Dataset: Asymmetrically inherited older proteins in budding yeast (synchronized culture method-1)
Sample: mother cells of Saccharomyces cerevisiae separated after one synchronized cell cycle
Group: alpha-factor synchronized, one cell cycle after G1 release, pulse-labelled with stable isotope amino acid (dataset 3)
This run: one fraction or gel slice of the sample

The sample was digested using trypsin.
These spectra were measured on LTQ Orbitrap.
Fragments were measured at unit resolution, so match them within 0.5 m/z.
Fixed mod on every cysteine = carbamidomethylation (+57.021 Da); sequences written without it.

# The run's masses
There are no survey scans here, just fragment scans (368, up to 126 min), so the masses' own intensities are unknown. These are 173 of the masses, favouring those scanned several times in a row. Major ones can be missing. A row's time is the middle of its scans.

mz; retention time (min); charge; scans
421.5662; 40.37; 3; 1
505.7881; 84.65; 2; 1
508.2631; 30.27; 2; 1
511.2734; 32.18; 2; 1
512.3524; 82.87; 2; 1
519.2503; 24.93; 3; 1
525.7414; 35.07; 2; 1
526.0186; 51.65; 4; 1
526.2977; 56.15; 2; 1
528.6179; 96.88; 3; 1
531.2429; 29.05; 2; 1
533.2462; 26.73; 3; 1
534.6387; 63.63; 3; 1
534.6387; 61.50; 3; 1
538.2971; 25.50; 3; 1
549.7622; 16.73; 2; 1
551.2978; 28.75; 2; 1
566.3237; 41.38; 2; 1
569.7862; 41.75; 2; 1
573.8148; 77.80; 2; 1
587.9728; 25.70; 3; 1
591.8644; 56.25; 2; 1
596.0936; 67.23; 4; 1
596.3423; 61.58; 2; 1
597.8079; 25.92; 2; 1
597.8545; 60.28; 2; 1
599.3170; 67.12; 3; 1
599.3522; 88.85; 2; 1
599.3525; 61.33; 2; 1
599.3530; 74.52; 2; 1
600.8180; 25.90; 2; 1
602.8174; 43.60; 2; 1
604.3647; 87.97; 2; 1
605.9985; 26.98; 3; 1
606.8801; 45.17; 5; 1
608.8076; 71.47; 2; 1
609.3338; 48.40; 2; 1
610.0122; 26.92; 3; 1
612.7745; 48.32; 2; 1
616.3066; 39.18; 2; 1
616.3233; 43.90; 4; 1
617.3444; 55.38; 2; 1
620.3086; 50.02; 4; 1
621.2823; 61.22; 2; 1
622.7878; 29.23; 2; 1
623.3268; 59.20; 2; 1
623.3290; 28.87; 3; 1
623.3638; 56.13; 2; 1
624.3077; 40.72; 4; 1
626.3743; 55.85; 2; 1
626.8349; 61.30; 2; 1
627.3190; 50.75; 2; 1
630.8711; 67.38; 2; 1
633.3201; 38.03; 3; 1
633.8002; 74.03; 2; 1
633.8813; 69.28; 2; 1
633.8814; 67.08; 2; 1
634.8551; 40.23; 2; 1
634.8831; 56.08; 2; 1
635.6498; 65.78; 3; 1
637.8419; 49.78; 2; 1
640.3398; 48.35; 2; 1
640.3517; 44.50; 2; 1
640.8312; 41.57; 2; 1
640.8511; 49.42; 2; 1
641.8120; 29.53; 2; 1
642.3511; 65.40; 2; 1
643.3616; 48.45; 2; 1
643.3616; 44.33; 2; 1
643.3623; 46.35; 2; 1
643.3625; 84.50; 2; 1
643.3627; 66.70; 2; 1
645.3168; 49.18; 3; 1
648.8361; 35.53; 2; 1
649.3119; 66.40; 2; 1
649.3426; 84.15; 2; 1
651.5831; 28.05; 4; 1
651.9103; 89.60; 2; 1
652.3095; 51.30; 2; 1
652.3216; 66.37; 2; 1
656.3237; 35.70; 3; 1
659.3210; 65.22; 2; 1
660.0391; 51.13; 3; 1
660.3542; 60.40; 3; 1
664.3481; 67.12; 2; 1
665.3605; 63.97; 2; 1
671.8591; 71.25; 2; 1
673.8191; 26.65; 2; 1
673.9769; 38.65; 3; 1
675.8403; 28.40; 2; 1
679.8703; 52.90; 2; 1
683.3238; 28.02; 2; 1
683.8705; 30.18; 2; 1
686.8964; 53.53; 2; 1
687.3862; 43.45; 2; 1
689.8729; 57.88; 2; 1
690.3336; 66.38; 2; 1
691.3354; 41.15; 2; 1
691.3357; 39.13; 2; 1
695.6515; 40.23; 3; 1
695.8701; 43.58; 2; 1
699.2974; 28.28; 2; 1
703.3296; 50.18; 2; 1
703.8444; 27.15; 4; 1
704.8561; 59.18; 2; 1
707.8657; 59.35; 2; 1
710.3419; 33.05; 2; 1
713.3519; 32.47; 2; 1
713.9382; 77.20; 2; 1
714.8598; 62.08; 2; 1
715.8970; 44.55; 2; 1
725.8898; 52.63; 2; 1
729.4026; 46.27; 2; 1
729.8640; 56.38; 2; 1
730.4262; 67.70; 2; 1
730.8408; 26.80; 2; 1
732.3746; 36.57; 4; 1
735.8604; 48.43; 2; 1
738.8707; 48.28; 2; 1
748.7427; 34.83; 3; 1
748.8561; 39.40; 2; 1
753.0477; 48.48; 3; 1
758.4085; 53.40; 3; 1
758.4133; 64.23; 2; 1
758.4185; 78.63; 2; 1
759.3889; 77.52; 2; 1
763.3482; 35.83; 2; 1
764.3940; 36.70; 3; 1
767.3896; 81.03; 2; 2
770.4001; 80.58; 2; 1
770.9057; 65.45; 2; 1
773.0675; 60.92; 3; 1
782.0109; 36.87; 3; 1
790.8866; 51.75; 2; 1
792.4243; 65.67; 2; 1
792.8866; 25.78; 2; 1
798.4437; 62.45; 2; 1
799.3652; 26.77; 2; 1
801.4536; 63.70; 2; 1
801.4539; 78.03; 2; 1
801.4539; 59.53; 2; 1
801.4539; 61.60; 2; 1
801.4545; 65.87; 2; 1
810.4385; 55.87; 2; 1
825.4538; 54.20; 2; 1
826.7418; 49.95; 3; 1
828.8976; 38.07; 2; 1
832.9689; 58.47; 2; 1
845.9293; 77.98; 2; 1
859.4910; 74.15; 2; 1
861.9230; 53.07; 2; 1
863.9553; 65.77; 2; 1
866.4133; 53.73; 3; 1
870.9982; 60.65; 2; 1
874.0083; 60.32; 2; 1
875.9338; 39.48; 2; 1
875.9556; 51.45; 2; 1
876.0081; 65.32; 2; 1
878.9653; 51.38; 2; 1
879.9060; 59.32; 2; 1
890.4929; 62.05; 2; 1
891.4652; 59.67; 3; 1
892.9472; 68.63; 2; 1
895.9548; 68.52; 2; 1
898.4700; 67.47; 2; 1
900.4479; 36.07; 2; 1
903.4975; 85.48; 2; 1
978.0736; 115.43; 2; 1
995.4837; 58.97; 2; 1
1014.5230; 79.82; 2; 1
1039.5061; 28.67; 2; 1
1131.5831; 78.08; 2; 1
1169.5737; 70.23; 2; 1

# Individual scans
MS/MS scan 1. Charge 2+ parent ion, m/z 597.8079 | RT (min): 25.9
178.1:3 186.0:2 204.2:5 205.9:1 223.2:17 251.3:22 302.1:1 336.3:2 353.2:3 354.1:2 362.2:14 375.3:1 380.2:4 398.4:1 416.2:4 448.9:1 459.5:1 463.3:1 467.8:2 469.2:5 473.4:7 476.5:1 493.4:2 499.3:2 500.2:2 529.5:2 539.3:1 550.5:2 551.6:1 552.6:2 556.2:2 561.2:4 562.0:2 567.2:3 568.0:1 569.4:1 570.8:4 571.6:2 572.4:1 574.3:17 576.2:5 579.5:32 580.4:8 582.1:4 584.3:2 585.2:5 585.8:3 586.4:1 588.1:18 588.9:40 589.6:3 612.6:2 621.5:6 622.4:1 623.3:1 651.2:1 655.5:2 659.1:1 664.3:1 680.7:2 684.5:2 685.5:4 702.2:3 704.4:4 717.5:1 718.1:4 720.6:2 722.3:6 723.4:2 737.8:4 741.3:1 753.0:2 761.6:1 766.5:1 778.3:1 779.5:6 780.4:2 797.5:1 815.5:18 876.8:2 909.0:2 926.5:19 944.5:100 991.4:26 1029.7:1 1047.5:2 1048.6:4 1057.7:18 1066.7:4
Best candidate: HIELQTGPDGK
Estimated probability: 0.99
From: Multifunctional protein URA2 (URA2, P07259)
Explained peaks:
204.2: y2
223.2: a2
251.3: b2
362.2: b3-H2O
380.2: b3
416.2: y4
493.4: b4
529.5: y10²⁺
556.2: y6-H2O
574.3: y6
588.9: precursor-H2O²⁺
621.5: b5
622.4: b5+i
684.5: y7-H2O
685.5: y7-NH3
702.2: y7
704.4: b6-H2O
722.3: b6
723.4: b6+i
779.5: b7
780.4: b7+i
815.5: y8
926.5: y9-H2O
944.5: y9
991.4: b9
1048.6: b10
1057.7: y10

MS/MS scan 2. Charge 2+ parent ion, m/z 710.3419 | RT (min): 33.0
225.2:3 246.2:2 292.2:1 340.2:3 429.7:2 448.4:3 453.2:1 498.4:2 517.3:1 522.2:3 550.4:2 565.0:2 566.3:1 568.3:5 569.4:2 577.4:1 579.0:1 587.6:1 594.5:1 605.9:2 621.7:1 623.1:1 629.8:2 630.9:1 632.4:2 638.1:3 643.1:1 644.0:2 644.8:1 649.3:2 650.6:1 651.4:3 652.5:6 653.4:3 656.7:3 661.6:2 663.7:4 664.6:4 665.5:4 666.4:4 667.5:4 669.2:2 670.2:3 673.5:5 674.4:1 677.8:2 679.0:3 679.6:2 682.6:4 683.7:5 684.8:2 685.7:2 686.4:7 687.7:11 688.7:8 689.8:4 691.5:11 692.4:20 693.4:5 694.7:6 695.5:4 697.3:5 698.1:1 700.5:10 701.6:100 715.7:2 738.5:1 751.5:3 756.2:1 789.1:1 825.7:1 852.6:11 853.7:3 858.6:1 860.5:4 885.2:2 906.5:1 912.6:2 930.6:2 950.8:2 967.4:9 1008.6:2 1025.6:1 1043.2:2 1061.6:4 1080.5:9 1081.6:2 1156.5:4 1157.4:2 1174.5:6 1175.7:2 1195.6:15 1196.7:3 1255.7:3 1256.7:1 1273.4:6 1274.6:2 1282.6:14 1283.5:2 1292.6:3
Best candidate: HSDLDTSSSMIVK
Estimated probability: 0.99
From: U3 small nucleolar RNA-associated protein 20 (UTP20, P35194)
Explained peaks:
225.2: b2
340.2: b3
568.3: b5
569.4: b5+i
651.4: b6-H2O
669.2: b6
701.6: precursor-H2O²⁺
751.5: y7
852.6: y8
853.7: y8+i
967.4: y9
1061.6: b10
1080.5: y10
1081.6: y10+i
1156.5: b11-H2O
1157.4: b11-H2O+i
1174.5: b11
1175.7: b11+i
1195.6: y11
1196.7: y11+i
1255.7: b12-H2O
1256.7: b12-H2O+i
1282.6: y12
1283.5: y12+i

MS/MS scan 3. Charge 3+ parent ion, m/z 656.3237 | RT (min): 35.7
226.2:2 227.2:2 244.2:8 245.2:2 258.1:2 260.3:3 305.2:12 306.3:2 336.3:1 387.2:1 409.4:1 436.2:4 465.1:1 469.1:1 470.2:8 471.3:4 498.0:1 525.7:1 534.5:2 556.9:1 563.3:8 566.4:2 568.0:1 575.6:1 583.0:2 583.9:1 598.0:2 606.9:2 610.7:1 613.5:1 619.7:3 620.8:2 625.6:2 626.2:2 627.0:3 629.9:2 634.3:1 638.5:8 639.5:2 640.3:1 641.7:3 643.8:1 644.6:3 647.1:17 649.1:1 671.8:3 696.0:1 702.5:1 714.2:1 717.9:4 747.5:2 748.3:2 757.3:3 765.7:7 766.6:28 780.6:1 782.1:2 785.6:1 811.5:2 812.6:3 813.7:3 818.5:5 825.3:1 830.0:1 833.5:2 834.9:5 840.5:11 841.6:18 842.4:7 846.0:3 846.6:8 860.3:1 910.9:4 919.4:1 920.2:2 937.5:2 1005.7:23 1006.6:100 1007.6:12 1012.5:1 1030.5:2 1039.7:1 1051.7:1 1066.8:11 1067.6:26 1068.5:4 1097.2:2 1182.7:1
Best candidate: AQVHPPPDSTLFHEEEK[Label:13C(6)]
Estimated probability: 0.90
From: Tricalbin-3 (TCB3, Q03640)
Explained peaks:
436.2: b4
717.9: y12²⁺
766.6: y13²⁺

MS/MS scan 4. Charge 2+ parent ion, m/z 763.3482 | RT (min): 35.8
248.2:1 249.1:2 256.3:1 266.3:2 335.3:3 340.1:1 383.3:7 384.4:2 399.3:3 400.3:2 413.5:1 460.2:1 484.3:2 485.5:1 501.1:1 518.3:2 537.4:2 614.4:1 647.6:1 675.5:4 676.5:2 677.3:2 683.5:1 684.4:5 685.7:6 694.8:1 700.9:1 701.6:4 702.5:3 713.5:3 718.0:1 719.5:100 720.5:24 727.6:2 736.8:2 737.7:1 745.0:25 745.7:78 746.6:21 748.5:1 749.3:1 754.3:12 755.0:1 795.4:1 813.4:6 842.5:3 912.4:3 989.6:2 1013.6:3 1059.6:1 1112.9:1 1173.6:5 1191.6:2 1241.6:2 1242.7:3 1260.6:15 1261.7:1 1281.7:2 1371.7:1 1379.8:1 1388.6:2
Best candidate: HQSNFVEFSDSTK
Estimated probability: 0.99
From: AP-2 complex subunit sigma (APS2, Q00381)
Explained peaks:
537.4: y5
684.4: y6
713.5: b6
754.3: precursor-H2O²⁺
813.4: y7
842.5: b7
912.4: y8
1191.6: b10
1242.7: y11-H2O
1260.6: y11 or b11-H2O

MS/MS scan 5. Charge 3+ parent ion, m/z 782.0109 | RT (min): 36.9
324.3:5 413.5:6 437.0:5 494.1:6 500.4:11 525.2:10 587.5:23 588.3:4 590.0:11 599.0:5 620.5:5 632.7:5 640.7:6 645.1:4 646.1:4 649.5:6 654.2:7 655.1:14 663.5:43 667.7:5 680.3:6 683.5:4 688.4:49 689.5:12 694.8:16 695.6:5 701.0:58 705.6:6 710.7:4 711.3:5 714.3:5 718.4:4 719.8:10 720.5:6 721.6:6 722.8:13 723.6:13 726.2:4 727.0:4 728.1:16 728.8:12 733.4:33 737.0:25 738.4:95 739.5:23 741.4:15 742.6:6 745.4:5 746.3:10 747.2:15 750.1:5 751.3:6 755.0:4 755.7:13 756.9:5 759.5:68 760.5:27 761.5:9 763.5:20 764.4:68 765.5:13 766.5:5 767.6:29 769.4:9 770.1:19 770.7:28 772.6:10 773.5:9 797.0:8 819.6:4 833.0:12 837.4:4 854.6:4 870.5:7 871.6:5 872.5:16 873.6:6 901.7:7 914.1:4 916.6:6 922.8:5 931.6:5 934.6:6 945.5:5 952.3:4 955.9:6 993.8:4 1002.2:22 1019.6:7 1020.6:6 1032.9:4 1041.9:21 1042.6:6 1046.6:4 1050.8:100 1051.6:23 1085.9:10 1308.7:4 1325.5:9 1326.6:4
Best candidate: FPPNSHGDNDDEFIATSSTHR
Estimated probability: 0.99
From: Protein SSD1 (SSD1, P24276)
Explained peaks:
324.3: b3-H2O
500.4: y4
525.2: b5-H2O
587.5: y5
588.3: y5+i
590.0: b11-H2O²⁺
663.5: b12²⁺
680.3: b6
688.4: y6
689.5: y6+i
701.0: y19³⁺
728.1: b13-H2O²⁺
733.4: y20³⁺
737.0: b13²⁺
741.4: y7-H2O
742.6: y7-H2O+i
747.2: y13²⁺
759.5: y7
760.5: y7+i
833.0: y15²⁺
872.5: y8
873.6: y8+i
1002.2: y18²⁺
1019.6: y9
1050.8: y19²⁺
1085.9: b20²⁺
1325.5: b12
1326.6: b12+i

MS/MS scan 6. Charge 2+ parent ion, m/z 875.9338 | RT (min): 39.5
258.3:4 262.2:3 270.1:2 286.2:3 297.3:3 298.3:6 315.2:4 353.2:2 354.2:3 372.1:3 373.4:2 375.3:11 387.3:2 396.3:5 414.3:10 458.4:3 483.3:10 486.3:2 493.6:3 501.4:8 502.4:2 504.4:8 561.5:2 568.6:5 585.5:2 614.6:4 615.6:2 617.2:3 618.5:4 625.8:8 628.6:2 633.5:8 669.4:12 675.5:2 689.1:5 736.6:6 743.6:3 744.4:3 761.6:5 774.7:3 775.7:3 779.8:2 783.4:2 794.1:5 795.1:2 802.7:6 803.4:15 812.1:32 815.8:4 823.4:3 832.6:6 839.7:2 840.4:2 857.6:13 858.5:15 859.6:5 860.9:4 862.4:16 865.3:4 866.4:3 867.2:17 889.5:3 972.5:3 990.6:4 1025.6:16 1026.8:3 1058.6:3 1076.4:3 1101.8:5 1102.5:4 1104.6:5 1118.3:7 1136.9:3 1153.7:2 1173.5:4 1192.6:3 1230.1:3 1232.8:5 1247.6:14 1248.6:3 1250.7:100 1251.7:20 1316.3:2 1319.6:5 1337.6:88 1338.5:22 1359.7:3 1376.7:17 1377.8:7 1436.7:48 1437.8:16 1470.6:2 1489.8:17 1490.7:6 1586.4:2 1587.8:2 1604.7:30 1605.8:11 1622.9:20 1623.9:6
Best candidate: KWVSPQYTQEEIDK
Estimated probability: 0.99
From: Apurinic-apyrimidinic endonuclease 1 (APN1, P22936)
Explained peaks:
262.2: y2
297.3: b2-H2O
298.3: b2-NH3
315.2: b2
375.3: y3
396.3: b3-H2O
414.3: b3
483.3: b4-H2O
486.3: y4-H2O
501.4: b4
502.4: b4+i
625.8: y10²⁺
633.5: y5
669.4: y11²⁺
812.1: y13²⁺
862.4: y7
867.2: precursor-H2O²⁺
889.5: b7
972.5: b8-H2O
990.6: b8
1025.6: y8
1153.7: y9
1247.6: b10
1248.6: b10+i
1250.7: y10
1251.7: y10+i
1319.6: y11-H2O
1337.6: y11
1338.5: y11+i
1359.7: b11-NH3
1376.7: b11
1377.8: b11+i
1436.7: y12
1437.8: y12+i
1489.8: b12
1490.7: b12+i
1587.8: b13-NH3
1604.7: b13
1622.9: y13
1623.9: y13+i

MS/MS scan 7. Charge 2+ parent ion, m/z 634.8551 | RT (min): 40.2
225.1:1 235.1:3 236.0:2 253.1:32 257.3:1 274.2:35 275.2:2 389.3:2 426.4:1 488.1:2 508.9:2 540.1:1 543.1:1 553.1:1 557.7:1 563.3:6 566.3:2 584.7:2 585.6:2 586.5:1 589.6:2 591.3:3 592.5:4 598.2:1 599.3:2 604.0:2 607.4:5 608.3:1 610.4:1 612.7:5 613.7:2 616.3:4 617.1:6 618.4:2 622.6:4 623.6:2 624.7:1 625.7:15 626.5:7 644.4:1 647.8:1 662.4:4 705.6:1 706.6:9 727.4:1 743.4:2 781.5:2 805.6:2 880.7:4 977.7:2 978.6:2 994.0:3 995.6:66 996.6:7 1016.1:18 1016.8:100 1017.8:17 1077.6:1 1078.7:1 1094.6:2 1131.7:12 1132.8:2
Best candidate: HDPNVVLVDVR[Label:13C(6)]
Estimated probability: 0.99
From: Thiosulfate:glutathione sulfurtransferase (RDL1, Q12305)
Explained peaks:
235.1: b2-H2O
253.1: b2
563.3: b5
607.4: y5
608.3: y5+i
625.7: precursor-H2O²⁺
662.4: b6
706.6: y6
1016.8: y9
1017.8: y9+i
1131.7: y10
1132.8: y10+i

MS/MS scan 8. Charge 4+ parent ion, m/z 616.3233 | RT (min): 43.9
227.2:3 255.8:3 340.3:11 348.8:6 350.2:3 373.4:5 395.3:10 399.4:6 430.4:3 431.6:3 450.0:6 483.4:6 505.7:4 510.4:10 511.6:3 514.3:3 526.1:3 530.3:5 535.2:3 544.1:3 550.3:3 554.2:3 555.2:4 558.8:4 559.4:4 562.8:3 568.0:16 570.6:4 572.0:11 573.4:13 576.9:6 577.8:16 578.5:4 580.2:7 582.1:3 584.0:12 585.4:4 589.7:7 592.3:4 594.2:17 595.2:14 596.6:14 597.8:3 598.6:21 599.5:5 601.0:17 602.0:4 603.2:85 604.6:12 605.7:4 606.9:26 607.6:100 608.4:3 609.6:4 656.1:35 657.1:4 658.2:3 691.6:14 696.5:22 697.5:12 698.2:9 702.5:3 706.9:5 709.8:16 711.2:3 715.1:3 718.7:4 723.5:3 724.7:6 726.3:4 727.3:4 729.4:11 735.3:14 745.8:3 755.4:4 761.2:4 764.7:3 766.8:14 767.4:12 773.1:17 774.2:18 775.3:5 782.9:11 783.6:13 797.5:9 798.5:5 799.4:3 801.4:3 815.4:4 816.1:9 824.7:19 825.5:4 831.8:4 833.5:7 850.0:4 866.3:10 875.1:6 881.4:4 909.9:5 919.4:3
Best candidate: ETDKEVVLTHPADETTSVHILK
Estimated probability: 0.99
From: Glucose-6-phosphate 1-epimerase (YMR099C, Q03161)
Explained peaks:
373.4: y3
510.4: y4
511.6: y4+i
572.0: y10²⁺
603.2: b5
607.6: y11²⁺
656.1: y12²⁺
696.5: y6
697.5: y6+i
735.3: b20³⁺
782.9: b14²⁺
797.5: y7
798.5: y7+i
801.4: b7

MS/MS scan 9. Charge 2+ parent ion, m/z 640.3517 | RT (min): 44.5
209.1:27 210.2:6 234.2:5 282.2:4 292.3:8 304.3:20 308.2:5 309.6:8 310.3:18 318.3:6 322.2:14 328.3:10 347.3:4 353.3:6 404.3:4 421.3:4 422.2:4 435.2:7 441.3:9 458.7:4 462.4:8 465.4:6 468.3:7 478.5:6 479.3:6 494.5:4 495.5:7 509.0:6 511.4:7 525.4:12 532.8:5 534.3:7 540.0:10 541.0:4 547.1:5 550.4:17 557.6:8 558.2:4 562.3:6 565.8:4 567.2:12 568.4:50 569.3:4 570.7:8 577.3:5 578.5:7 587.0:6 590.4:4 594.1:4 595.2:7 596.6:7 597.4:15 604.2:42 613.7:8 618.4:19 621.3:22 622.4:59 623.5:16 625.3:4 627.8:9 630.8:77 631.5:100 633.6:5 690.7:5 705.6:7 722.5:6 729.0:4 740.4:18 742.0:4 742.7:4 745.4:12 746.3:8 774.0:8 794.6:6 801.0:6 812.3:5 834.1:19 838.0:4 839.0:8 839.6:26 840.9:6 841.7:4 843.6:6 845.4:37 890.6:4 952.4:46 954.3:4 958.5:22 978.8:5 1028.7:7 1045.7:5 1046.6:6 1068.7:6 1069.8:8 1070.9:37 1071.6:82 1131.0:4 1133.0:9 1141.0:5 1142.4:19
Best candidate: HALIVYDDLSK[Label:13C(6)]
Estimated probability: 0.99
From: ATP synthase subunit alpha, mitochondrial (ATP1, P07251)
Explained peaks:
209.1: b2
292.3: y5²⁺
304.3: b3-H2O
322.2: b3
353.3: y3
435.2: b4
468.3: y4
534.3: b5
631.5: precursor-H2O²⁺
845.4: y7
958.5: y8
1071.6: y9

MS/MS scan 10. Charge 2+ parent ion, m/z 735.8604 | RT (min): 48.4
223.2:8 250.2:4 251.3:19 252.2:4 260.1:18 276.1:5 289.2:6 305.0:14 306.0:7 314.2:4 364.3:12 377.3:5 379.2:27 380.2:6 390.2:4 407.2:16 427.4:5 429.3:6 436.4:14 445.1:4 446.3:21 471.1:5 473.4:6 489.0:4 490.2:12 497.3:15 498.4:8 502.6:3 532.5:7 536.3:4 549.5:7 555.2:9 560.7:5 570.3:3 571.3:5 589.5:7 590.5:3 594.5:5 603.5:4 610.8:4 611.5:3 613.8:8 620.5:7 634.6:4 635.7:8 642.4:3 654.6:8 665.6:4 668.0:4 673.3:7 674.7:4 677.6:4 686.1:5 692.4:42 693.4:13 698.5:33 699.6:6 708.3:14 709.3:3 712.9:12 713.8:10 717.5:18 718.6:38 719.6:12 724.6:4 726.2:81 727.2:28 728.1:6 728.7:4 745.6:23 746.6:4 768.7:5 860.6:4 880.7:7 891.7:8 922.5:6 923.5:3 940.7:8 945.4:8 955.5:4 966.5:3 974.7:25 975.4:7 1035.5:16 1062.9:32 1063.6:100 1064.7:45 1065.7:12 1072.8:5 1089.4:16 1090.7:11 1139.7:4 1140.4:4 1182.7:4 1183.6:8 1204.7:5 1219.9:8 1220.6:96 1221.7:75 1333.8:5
Best candidate: HIMDNDPVLFNR
Estimated probability: 0.99
From: DNA-directed RNA polymerase II subunit RPB1 (RPO21, P04050)
Explained peaks:
223.2: a2
251.3: b2
289.2: y2
364.3: b3-H2O
436.4: y3
497.3: b4
549.5: y4
708.3: b6-H2O
726.2: b6
745.6: y6
746.6: y6+i
860.6: y7
922.5: b8
923.5: b8+i
974.7: y8
1035.5: b9
1089.4: y9
1182.7: b10
1220.6: y10
1221.7: y10+i
1333.8: y11

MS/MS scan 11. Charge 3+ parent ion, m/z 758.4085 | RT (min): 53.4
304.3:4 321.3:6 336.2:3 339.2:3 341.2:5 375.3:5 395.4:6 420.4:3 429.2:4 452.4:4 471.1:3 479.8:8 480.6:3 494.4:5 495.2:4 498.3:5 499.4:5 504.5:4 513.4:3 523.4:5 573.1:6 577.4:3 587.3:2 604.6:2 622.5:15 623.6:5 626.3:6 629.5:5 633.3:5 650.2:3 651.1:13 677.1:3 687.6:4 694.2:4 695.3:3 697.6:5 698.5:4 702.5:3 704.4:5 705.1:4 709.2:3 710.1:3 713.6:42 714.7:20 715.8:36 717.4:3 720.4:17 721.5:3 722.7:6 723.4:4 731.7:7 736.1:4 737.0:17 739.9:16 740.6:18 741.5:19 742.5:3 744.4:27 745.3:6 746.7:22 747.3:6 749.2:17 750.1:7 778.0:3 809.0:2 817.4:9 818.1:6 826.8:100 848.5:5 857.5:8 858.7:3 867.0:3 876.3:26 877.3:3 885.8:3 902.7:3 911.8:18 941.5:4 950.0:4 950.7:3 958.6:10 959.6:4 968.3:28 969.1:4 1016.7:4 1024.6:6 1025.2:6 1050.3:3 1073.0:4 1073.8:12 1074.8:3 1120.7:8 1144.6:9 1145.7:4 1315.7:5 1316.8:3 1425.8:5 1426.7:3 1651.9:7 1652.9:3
Best candidate: KPILAVPEPALADTHSEEISR
Estimated probability: 0.99
From: Nucleoside transporter FUN26 (FUN26, P31381)
Explained peaks:
321.3: b3-H2O
339.2: b3
375.3: y3
452.4: b4
479.8: y8²⁺
504.5: y4
523.4: b5
604.6: b6-H2O
622.5: b6
623.6: b6+i
629.5: y11²⁺
633.3: y5
713.6: y13²⁺
715.8: y20³⁺
720.4: y6
721.5: y6+i
817.4: y15-H2O²⁺
826.8: y15²⁺
857.5: y7
858.7: y7+i
876.3: y16²⁺
911.8: y17²⁺
950.0: b18²⁺
958.6: y8
959.6: y8+i
968.3: y18²⁺
1016.7: b10
1024.6: y19²⁺
1050.3: b20²⁺
1144.6: y10
1145.7: y10+i
1425.8: y13
1426.7: y13+i
1651.9: y15
1652.9: y15+i

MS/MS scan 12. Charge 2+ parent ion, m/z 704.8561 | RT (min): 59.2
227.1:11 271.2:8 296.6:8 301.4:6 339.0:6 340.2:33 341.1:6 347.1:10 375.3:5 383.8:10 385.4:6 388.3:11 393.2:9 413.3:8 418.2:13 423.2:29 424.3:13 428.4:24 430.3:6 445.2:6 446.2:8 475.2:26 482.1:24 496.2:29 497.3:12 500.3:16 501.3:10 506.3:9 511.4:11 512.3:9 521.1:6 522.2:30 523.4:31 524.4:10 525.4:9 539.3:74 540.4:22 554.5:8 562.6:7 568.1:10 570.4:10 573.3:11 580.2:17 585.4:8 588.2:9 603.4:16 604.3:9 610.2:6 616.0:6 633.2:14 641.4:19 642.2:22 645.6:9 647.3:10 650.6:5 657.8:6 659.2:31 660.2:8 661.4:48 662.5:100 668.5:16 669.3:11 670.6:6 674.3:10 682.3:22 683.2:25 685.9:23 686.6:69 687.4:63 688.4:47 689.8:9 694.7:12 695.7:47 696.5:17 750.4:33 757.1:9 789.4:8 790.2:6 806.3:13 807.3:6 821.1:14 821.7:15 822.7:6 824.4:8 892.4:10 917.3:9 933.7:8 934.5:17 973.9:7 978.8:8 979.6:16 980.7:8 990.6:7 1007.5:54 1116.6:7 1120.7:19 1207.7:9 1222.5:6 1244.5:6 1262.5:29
Best candidate: NSSIDAAFQSLQK
Estimated probability: 0.99
From: ATP synthase subunit 5, mitochondrial (ATP5, P09457)
Explained peaks:
271.2: b3-H2O
475.2: y4
588.2: b6
603.4: y5
642.2: b7-NH3
659.2: b7
660.2: b7+i
695.7: precursor-H2O²⁺
750.4: y6
789.4: b8-NH3
806.3: b8
807.3: b8+i
892.4: y8
917.3: b9-NH3
934.5: b9
1007.5: y9
1116.6: b11-H2O
1207.7: y11
1244.5: b12-H2O
1262.5: b12

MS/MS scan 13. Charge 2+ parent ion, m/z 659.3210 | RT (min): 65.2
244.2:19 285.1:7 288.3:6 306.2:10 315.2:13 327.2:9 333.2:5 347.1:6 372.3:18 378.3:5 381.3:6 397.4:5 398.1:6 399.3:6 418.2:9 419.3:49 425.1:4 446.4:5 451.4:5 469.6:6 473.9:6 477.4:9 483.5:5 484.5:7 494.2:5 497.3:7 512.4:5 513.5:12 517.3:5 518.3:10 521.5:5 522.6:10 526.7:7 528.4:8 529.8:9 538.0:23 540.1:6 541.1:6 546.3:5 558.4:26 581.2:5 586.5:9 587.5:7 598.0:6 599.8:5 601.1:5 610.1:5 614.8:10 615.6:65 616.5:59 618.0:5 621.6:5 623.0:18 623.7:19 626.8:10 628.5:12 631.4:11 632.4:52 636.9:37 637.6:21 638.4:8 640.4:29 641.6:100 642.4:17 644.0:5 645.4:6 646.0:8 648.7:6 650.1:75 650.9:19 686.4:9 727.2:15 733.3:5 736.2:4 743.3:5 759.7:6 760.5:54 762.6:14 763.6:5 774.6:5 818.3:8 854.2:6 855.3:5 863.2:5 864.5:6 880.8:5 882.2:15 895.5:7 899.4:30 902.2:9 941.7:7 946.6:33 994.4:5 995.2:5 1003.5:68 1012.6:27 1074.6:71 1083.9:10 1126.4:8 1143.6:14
Best candidate: DQAGWQNVLMR
Estimated probability: 0.99
From: Saccharopine dehydrogenase [NAD(+), L-lysine-forming] (LYS1, P38998)
Explained peaks:
244.2: b2
306.2: y2
315.2: b3
372.3: b4
419.3: y3
518.3: y4
538.0: y9²⁺
558.4: b5
632.4: y5
650.1: precursor-H2O²⁺
686.4: b6
760.5: y6
899.4: b8
946.6: y7
1003.5: y8
1012.6: b9
1074.6: y9
1143.6: b10

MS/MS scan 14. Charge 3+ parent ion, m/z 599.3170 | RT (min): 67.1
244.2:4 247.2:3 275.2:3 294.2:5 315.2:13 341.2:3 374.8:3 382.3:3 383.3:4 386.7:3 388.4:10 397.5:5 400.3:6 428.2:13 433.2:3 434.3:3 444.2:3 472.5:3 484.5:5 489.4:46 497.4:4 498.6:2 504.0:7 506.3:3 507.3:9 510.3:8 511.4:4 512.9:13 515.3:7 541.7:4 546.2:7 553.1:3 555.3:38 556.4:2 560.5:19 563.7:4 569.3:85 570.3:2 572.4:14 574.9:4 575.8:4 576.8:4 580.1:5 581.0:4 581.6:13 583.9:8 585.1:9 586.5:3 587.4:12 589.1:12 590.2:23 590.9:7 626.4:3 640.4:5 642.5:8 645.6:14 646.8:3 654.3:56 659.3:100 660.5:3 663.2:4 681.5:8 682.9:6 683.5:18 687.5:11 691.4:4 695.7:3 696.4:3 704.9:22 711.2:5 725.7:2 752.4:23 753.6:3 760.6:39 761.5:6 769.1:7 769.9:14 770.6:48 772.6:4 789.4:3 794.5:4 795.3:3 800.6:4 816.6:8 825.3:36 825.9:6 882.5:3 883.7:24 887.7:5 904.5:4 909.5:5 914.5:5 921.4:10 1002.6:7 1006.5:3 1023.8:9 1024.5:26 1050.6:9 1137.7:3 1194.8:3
Best candidate: HCLVNGLDDIGITLQK
Estimated probability: 0.99
From: 3-isopropylmalate dehydratase (LEU1, P07264)
Explained peaks:
275.2: y2
383.3: a3
388.4: y3
489.4: y4
510.3: b4
511.4: b4+i
512.9: b9²⁺
560.5: b10-H2O²⁺
569.3: b10²⁺
589.1: b11-H2O²⁺
645.6: b12-H2O²⁺
654.3: b12²⁺
659.3: y6
660.5: y6+i
681.5: b6
704.9: b13²⁺
752.4: b14-H2O²⁺
772.6: y7
794.5: b7
825.3: b15²⁺
887.7: y8
909.5: b8
1002.6: y9
1024.5: b9

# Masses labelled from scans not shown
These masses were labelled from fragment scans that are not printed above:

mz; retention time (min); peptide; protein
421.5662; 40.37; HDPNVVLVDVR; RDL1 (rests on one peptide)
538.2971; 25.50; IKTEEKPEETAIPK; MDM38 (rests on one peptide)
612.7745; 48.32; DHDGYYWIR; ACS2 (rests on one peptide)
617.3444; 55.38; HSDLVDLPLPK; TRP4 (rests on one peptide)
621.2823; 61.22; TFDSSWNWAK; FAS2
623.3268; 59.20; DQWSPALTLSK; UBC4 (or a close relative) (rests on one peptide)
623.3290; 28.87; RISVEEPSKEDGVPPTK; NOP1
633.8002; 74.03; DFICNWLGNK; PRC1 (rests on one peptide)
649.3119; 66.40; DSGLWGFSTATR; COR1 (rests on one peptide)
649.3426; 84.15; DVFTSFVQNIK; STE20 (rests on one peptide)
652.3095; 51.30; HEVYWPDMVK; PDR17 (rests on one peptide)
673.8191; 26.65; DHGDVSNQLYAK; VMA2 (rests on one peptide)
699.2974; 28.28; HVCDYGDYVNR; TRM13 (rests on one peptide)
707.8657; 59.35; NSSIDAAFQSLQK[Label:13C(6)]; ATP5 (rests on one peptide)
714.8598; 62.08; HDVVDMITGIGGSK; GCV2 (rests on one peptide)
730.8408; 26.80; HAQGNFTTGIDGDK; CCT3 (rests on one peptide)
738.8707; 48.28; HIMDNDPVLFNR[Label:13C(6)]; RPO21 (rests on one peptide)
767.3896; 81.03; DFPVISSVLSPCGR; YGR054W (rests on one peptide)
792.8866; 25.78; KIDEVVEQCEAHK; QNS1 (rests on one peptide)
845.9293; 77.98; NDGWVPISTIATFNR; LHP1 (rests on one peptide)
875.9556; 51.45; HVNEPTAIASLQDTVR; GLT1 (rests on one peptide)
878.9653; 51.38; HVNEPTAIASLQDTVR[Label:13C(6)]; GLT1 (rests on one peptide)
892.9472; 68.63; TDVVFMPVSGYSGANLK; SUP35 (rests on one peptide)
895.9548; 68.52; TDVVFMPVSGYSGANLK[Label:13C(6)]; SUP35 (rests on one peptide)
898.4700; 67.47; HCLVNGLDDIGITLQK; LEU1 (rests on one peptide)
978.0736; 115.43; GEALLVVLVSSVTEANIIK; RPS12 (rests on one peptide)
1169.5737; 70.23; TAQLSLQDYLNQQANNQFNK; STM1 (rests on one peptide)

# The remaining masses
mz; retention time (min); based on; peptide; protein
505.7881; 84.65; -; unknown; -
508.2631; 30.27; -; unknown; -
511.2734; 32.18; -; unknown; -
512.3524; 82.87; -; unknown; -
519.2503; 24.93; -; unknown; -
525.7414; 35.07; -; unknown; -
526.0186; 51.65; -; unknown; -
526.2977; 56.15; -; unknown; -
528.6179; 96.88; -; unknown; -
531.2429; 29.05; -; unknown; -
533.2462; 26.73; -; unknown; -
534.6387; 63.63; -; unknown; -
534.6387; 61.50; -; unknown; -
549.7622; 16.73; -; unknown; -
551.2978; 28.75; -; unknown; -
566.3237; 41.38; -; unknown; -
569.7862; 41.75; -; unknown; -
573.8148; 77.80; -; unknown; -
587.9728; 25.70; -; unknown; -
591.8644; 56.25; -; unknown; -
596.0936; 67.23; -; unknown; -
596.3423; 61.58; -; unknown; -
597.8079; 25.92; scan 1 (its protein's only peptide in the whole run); HIELQTGPDGK; URA2 (rests on one peptide)
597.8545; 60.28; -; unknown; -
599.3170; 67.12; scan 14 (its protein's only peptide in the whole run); HCLVNGLDDIGITLQK; LEU1 (rests on one peptide)
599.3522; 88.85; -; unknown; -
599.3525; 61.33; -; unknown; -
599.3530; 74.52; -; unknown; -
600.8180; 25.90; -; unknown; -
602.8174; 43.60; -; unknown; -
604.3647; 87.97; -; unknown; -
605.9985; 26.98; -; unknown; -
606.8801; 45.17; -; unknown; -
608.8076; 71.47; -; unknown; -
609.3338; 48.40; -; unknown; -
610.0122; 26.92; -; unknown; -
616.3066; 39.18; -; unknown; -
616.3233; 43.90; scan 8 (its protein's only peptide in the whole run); ETDKEVVLTHPADETTSVHILK; YMR099C (rests on one peptide)
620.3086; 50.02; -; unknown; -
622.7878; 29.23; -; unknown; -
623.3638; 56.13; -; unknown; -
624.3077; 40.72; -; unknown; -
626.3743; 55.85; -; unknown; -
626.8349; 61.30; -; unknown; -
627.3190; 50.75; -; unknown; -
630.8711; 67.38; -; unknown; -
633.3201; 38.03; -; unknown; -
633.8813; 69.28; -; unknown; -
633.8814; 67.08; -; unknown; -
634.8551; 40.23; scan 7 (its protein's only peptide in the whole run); HDPNVVLVDVR[Label:13C(6)]; RDL1 (rests on one peptide)
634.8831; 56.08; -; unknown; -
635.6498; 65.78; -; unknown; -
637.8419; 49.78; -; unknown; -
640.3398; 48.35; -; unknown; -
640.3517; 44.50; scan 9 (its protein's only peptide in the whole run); HALIVYDDLSK[Label:13C(6)]; ATP1 (rests on one peptide)
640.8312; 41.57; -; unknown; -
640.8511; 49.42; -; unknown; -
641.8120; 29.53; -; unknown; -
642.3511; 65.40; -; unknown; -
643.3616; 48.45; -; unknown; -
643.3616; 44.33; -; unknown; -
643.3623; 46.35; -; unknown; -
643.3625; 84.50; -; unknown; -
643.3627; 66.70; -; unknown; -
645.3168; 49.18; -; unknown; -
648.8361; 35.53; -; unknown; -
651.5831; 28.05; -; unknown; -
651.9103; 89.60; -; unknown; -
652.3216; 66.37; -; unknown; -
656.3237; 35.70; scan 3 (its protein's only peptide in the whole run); AQVHPPPDSTLFHEEEK[Label:13C(6)]; TCB3 (rests on one peptide)
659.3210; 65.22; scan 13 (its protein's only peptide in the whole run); DQAGWQNVLMR; LYS1 (rests on one peptide)
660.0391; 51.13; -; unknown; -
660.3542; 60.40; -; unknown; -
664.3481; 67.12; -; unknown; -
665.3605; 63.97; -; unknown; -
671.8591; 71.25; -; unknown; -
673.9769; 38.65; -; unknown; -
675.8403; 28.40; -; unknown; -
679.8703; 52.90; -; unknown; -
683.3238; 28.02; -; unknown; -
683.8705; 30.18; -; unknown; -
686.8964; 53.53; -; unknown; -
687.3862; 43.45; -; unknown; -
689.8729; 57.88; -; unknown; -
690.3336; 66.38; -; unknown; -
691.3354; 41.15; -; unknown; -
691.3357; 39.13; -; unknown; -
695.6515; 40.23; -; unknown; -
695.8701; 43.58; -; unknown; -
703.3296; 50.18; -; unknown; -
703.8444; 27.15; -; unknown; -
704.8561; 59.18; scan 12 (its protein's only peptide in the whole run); NSSIDAAFQSLQK; ATP5 (rests on one peptide)
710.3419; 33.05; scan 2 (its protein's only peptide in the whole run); HSDLDTSSSMIVK; UTP20 (rests on one peptide)
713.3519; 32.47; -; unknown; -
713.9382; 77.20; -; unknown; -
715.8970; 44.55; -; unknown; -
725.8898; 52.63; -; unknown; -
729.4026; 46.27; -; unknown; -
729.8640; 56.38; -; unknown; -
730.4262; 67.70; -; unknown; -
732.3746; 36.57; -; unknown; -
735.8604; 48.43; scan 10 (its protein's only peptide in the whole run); HIMDNDPVLFNR; RPO21 (rests on one peptide)
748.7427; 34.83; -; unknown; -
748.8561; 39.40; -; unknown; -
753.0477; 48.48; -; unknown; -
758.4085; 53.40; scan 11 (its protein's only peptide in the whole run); KPILAVPEPALADTHSEEISR; FUN26 (rests on one peptide)
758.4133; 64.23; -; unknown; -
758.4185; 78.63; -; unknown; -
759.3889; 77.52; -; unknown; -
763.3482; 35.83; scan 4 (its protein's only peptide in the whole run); HQSNFVEFSDSTK; APS2 (rests on one peptide)
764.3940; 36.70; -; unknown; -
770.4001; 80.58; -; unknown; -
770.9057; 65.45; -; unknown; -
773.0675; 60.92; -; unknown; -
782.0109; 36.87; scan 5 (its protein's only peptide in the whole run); FPPNSHGDNDDEFIATSSTHR; SSD1 (rests on one peptide)
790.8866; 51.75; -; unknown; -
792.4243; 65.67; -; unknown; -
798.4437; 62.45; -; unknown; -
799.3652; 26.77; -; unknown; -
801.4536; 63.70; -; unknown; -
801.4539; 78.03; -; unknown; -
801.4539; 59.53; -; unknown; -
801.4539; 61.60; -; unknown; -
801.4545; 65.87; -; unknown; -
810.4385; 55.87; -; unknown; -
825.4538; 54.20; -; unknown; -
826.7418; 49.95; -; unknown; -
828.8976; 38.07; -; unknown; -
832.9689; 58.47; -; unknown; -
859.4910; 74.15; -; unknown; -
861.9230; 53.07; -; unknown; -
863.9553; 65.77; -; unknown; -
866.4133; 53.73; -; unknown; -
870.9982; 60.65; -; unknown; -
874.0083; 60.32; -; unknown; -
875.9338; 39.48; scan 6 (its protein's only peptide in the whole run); KWVSPQYTQEEIDK; APN1 (rests on one peptide)
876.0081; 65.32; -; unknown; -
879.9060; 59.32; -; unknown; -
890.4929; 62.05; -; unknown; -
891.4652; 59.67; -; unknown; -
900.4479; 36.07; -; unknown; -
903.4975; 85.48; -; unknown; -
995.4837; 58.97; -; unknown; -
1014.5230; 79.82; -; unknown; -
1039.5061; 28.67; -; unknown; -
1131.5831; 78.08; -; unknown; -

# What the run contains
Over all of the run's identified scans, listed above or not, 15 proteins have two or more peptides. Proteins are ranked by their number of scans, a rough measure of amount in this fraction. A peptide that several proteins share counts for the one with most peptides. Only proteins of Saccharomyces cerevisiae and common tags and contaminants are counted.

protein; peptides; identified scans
Elongation factor 1-alpha (TEF1, P02994); 2; 22
Hexokinase-1 (HXK1, P04806); 3; 4
rRNA 2'-O-methyltransferase fibrillarin (NOP1, P15646); 2; 4
Pyruvate decarboxylase isozyme 1 (PDC1, P06169); 2; 4
Adenosylhomocysteinase (SAH1, P39954); 3; 3
Import motor subunit, mitochondrial (SSC1, P0CS90); 3; 3
Glyceraldehyde-3-phosphate dehydrogenase 3 (TDH3, P00359) (or a close relative); 2; 3
Endoplasmic reticulum chaperone BiP (KAR2, P16474); 2; 2
Fatty acid synthase subunit alpha (FAS2, P19097); 2; 2
S-adenosylmethionine synthase 2 (SAM2, P19358) (or a close relative); 2; 2
Elongation factor 2 (EFT1, P32324); 2; 2
ATP-dependent molecular chaperone HSC82 (HSC82, P15108) (or a close relative); 2; 2
Pyruvate kinase 1 (CDC19, P00549); 2; 2
ATP-dependent RNA helicase DED1 (DED1, P06634); 2; 2
Large ribosomal subunit protein uL14A (RPL23A, P0CX41); 2; 2